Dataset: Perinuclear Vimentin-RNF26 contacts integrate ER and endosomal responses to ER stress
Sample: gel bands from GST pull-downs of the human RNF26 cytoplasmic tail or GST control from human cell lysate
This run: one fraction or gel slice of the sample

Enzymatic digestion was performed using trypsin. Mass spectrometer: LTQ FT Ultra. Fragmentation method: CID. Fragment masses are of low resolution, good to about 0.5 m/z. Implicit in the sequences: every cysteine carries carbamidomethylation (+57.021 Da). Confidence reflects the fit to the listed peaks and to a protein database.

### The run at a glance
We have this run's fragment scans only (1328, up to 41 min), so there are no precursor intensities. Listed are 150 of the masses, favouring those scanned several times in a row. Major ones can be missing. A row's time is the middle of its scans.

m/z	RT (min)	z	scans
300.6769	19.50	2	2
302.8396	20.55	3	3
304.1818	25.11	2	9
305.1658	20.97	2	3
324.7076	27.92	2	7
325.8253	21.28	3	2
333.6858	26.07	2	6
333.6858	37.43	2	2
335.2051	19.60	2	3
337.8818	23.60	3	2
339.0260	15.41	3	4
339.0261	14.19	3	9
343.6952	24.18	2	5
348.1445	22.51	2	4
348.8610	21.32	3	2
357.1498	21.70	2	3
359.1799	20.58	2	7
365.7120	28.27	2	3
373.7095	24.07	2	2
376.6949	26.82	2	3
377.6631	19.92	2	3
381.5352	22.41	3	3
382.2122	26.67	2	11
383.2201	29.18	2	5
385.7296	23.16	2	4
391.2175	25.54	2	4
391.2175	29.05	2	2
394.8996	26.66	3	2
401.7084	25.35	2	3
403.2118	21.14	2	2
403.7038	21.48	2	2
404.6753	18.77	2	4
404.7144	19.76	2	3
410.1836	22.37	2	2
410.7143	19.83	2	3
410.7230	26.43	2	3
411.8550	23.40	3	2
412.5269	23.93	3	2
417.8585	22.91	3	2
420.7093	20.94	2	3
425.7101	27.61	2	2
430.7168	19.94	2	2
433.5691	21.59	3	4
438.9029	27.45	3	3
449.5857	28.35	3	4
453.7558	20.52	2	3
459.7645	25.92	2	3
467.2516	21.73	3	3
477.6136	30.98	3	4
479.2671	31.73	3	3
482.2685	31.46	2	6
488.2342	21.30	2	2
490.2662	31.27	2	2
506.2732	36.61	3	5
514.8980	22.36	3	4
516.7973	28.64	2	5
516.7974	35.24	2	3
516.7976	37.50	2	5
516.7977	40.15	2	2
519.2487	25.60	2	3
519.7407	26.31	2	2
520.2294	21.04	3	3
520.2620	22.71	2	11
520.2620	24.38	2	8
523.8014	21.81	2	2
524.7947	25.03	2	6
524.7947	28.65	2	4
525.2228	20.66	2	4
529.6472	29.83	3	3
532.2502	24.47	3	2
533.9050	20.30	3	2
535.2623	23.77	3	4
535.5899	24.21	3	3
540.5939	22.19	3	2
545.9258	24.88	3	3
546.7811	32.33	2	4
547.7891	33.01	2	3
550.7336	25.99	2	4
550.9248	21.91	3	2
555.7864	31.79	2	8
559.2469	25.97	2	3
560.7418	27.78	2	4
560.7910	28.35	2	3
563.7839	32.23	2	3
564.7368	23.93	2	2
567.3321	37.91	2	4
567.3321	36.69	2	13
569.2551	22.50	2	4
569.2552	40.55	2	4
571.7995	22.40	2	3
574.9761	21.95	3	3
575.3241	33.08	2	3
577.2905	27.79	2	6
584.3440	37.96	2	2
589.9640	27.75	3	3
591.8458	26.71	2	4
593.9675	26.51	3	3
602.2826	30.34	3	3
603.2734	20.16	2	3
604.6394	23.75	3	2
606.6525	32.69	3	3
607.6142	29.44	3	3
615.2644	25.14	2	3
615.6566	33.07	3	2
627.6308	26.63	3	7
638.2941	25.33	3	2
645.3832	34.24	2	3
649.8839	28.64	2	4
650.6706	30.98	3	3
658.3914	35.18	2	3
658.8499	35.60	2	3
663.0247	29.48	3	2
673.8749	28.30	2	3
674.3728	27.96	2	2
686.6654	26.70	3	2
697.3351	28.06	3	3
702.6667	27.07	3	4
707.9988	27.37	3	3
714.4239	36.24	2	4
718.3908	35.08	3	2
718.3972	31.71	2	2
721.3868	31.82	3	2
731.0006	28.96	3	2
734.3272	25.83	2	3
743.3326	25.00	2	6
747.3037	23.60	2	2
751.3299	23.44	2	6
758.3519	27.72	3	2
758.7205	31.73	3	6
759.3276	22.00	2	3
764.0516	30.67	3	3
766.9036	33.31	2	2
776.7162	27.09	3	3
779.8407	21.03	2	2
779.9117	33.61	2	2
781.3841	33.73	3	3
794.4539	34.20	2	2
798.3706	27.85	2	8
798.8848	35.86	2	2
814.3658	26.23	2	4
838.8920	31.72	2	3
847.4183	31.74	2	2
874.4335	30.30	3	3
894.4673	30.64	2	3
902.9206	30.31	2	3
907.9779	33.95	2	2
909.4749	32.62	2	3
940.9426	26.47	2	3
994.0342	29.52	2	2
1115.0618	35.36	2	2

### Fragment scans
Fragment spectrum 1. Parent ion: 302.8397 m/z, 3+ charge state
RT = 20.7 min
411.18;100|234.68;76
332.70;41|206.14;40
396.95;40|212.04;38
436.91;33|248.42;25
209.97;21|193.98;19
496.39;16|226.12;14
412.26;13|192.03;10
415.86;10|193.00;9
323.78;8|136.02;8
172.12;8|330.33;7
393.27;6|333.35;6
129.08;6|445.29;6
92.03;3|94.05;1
Best match: NKPGVYTK
Match probability: 95%
Peak identities: 411.18 [y3 +YTK], 206.14 [y3(2+)], 332.70 [y6(2+) +PGV], 396.95 [y7(2+) +K], 496.39 [b5], 330.33 [b6(2+) +Y], 129.08 [y1-H2O], 393.27 [y3-H2O], 323.78 [y6-H2O(2+)], 226.12 [b2-NH3], 248.42 [y2 or b5(2+)], 136.02 [Imm-Y], 412.26 [y3 iso1]

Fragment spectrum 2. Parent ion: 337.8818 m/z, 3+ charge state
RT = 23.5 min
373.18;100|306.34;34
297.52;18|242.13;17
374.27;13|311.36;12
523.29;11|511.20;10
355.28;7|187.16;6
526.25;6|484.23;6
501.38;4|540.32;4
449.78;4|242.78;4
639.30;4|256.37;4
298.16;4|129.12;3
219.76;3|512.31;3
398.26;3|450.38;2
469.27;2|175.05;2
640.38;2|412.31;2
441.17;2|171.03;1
Best match: IKGLVQPTR
Match probability: 99%
Peak identities: 175.05 [y1 +R], 373.18 [y3 +PT], 187.16 [y3(2+)], 501.38 [y4 +Q], 449.78 [y8(2+)], 242.13 [b2 +IK], 412.31 [b4 +GL], 511.20 [b5 +V], 256.37 [b5(2+)], 639.30 [b6 +Q], 355.28 [y3-H2O], 484.23 [y4-NH3], 311.36 [b6-H2O(2+)], 374.27 [y3 iso1], 512.31 [b5 iso1], 640.38 [b6 iso1]

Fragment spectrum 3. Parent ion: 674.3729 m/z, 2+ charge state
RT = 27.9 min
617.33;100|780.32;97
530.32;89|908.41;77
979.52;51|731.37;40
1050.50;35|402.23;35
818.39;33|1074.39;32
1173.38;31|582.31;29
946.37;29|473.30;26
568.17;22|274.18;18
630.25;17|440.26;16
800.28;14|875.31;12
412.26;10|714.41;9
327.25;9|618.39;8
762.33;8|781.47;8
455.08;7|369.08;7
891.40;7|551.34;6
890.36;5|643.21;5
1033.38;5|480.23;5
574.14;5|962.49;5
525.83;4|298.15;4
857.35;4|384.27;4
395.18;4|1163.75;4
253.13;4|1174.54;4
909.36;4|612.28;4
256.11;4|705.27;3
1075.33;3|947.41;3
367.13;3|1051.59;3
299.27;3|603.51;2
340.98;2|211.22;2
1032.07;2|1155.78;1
Best match: ALIAAQYSGAQVR
Match probability: 99%
Peak identities: 274.18 [y2 +VR], 402.23 [y3 +Q], 473.30 [y4 +A], 530.32 [y5 +G], 617.33 [y6 +S], 780.32 [y7 +Y], 908.41 [y8 +Q], 979.52 [y9 +A], 1050.50 [y10 +A], 525.83 [y10(2+)], 582.31 [y11(2+) +I], 298.15 [b3 +ALI], 369.08 [b4 +A], 440.26 [b5 +A], 568.17 [b6 +Q], 731.37 [b7 +Y], 818.39 [b8 +S], 875.31 [b9 +G], 946.37 [b10 +A], 1074.39 [b11 +Q], 256.11 [y2-H2O], 384.27 [y3-H2O], 762.33 [y7-H2O], 890.36 [y8-H2O], 891.40 [y8-NH3], 962.49 [y9-NH3], 1033.38 [y10-NH3], 551.34 [b6-NH3], 714.41 [b7-NH3], 800.28 [b8-H2O], 857.35 [b9-H2O], 412.26 [a5], 618.39 [y6 iso1], 781.47 [y7 iso1], 909.36 [y8 iso1], 947.41 [b10 iso1], 1051.59 [y10 iso1], 1075.33 [b11 iso1]

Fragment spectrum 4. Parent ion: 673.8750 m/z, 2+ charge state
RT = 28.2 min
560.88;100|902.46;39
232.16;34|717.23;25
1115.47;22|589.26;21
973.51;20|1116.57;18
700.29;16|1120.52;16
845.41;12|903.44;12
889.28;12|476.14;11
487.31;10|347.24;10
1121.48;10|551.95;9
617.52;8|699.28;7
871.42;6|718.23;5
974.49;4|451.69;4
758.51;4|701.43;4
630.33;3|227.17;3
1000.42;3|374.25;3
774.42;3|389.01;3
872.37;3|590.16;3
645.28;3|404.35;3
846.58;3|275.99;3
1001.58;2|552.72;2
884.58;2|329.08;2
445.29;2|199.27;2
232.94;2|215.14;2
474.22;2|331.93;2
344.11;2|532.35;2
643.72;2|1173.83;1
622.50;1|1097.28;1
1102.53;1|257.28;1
Best match: LIFAGKQLEDGR
Match probability: 99%
Peak identities: 232.16 [y2 +GR], 347.24 [y3 +D], 476.14 [y4 +E], 589.26 [y5 +L], 717.23 [y6 +Q], 845.41 [y7 +K], 902.46 [y8 +G], 451.69 [y8(2+)], 973.51 [y9 +A], 487.31 [y9(2+)], 1120.52 [y10 +F], 560.88 [y10(2+)], 617.52 [y11(2+) +I], 227.17 [b2 +LI], 374.25 [b3 +F], 445.29 [b4 +A], 630.33 [b6 +GK], 758.51 [b7 +Q], 871.42 [b8 +L], 1000.42 [b9 +E], 1115.47 [b10 +D], 329.08 [y3-H2O], 699.28 [y6-H2O], 700.29 [y6-NH3], 1102.53 [y10-H2O], 551.95 [y10-H2O(2+)], 199.27 [a2], 590.16 [y5 iso1], 701.43 [y6-NH3 iso1], 718.23 [y6 iso1], 846.58 [y7 iso1], 872.37 [b8 iso1], 903.44 [y8 iso1], 974.49 [y9 iso1], 1001.58 [b9 iso1], 1116.57 [b10 iso1], 1121.48 [y10 iso1]

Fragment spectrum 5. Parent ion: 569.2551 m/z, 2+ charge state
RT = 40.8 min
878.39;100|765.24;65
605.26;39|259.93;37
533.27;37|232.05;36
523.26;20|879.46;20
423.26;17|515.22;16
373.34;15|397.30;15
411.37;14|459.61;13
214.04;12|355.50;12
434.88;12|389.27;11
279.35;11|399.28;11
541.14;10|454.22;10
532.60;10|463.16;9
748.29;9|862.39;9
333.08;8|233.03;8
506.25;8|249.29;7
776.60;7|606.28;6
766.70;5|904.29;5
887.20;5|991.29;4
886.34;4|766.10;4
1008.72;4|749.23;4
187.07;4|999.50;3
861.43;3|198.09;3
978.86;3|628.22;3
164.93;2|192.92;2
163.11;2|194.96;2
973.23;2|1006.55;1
Best match: CVICQDQSK
Match probability: 99%
Peak identities: 605.26 [y5], 765.24 [y6 +C], 878.39 [y7 +I], 259.93 [b2 +CV], 373.34 [b3 +I], 533.27 [b4 +C], 904.29 [b7 +QDQ], 991.29 [b8 +S], 861.43 [y7-NH3], 515.22 [b4-H2O], 886.34 [b7-H2O], 887.20 [b7-NH3], 973.23 [b8-H2O], 232.05 [a2], 748.29 [y6-NH3 or a6], 606.28 [y5 iso1], 766.10 [y6 iso1], 879.46 [y7 iso1]

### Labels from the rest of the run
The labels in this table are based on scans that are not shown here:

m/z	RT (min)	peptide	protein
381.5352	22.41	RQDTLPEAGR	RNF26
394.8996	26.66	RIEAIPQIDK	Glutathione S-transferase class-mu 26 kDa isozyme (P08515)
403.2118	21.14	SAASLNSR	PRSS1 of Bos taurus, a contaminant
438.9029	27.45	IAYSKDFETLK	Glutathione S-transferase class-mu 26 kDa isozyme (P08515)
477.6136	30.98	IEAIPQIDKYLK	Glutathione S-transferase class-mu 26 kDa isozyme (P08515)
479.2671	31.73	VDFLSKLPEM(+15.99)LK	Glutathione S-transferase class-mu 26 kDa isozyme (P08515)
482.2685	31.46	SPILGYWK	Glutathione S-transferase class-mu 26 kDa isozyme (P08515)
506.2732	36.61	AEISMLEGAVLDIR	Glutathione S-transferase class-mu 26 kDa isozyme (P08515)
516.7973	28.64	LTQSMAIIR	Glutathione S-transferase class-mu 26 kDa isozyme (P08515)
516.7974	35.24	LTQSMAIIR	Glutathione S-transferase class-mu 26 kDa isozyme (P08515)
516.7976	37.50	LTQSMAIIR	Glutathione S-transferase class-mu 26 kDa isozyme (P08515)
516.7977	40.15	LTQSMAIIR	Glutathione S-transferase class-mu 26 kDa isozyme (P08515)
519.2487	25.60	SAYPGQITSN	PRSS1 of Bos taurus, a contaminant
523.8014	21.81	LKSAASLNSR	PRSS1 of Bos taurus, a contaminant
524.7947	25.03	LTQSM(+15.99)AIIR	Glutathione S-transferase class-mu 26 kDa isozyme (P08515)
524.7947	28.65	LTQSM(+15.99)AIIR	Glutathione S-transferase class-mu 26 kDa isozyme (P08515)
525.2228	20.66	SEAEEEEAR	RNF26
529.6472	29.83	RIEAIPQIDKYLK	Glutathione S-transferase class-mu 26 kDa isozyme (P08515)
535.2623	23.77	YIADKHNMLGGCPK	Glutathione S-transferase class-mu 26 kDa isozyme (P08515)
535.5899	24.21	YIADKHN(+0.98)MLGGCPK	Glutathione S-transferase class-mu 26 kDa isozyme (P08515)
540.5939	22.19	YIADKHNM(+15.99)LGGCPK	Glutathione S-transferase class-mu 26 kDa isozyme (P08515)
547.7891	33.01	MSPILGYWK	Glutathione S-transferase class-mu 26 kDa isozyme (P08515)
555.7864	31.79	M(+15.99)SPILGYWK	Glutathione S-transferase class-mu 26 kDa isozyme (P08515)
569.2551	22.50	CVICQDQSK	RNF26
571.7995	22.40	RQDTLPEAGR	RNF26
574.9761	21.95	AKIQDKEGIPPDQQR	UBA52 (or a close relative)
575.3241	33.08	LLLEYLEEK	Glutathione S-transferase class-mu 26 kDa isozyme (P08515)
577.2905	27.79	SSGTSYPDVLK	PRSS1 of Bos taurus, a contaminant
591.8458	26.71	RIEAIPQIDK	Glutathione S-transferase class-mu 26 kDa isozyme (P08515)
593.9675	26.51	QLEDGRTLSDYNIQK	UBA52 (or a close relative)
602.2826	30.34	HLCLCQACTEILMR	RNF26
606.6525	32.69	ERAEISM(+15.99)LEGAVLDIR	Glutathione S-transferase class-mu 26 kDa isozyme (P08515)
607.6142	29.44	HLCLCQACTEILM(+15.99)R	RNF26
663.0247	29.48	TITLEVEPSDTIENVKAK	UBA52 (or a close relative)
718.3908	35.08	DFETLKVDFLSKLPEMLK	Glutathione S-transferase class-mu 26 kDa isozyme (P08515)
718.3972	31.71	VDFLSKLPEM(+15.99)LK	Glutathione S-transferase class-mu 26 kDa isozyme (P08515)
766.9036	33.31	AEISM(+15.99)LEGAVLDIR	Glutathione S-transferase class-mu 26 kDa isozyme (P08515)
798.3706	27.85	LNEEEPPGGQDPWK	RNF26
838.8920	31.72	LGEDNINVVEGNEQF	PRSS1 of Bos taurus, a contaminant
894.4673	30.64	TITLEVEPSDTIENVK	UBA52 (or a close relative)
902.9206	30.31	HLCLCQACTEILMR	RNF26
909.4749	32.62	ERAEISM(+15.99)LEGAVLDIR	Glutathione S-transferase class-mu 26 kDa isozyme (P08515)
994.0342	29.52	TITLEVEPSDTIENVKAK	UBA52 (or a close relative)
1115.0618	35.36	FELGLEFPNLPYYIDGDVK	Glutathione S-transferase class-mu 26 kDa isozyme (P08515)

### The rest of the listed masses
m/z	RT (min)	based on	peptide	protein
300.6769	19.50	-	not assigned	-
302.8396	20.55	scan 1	NKPGVYTK	PRSS1 of Bos taurus (or a close relative), a contaminant
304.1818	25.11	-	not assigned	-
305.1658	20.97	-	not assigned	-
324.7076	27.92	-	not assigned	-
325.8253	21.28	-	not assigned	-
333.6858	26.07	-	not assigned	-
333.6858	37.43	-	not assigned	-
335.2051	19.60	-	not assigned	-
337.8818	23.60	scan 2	IKGLVQPTR	Glutathione S-transferase class-mu 26 kDa isozyme (P08515)
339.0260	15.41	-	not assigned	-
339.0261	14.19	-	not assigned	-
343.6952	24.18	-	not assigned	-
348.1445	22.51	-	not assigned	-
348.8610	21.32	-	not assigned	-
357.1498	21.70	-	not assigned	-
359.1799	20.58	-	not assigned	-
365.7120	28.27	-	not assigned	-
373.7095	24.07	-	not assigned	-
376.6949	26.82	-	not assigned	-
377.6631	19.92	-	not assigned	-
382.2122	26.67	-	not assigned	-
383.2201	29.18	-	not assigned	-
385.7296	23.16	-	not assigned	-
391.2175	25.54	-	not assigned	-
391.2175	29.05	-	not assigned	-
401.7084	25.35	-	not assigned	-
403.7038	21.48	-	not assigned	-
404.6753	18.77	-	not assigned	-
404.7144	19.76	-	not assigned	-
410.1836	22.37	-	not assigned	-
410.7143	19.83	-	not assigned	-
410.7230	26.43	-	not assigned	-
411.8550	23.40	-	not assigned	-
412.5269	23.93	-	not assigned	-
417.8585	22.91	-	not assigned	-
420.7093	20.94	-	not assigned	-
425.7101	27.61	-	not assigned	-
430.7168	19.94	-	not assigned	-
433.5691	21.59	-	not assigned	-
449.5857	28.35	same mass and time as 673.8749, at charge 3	LIFAGKQLEDGR	UBA52 (or a close relative)
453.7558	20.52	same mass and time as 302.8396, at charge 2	NKPGVYTK	PRSS1 of Bos taurus (or a close relative), a contaminant
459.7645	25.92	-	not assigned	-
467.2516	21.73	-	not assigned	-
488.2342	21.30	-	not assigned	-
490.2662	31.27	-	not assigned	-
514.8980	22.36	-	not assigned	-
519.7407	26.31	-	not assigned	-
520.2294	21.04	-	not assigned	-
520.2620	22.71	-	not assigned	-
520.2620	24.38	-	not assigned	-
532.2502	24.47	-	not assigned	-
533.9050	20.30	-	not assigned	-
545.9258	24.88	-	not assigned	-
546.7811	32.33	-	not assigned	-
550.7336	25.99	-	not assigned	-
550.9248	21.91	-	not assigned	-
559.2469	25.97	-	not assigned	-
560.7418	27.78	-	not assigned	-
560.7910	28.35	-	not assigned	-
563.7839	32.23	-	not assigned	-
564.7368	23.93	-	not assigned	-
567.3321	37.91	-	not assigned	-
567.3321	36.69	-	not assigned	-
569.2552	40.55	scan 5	CVICQDQSK	RNF26
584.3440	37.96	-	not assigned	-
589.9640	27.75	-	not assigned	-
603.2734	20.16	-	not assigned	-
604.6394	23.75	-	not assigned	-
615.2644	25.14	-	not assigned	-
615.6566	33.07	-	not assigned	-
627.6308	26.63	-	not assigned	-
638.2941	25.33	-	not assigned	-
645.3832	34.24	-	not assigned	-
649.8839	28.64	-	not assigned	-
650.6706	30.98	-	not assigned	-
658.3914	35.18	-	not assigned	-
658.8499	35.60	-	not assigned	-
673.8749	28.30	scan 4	LIFAGKQLEDGR	UBA52 (or a close relative)
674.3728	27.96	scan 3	ALIAAQYSGAQVR	EEF1G
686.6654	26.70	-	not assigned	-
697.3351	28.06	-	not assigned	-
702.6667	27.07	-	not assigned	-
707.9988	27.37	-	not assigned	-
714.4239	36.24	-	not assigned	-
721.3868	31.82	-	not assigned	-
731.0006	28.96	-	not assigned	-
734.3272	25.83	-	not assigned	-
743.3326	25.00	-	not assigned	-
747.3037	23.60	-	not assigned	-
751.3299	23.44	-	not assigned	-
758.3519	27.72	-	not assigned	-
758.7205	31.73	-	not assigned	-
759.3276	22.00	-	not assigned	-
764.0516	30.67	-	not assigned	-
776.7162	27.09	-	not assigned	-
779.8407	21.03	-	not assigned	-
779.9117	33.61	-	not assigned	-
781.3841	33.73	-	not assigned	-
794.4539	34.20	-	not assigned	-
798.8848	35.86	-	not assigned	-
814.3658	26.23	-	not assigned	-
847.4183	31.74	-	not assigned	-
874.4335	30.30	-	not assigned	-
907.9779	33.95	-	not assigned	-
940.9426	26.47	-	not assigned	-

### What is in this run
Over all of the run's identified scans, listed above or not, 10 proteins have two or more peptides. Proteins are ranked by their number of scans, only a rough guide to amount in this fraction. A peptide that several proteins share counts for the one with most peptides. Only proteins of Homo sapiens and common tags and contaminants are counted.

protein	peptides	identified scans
Glutathione S-transferase class-mu 26 kDa isozyme (P08515, Schistosoma japonicum)	33	170
E3 ubiquitin-protein ligase RNF26 (RNF26, Q9BY78)	27	121
Ubiquitin-ribosomal protein eL40 fusion protein (UBA52, P62987) (or a close relative)	13	98
Serine protease 1 (PRSS1, P00760, Bos taurus), a common contaminant	23	49
Heterogeneous nuclear ribonucleoprotein F (HNRNPF, P52597)	9	9
Elongation factor 1-gamma (EEF1G, P26641)	7	8
Sequestosome-1 (SQSTM1, Q13501)	4	4
Glutathione S-transferase P (GSTP1, P09211)	4	4
Coiled-coil domain-containing protein 50 (CCDC50, Q8IVM0)	2	2
Keratin, type II cytoskeletal 1 (KRT1, P04264), a common contaminant	2	2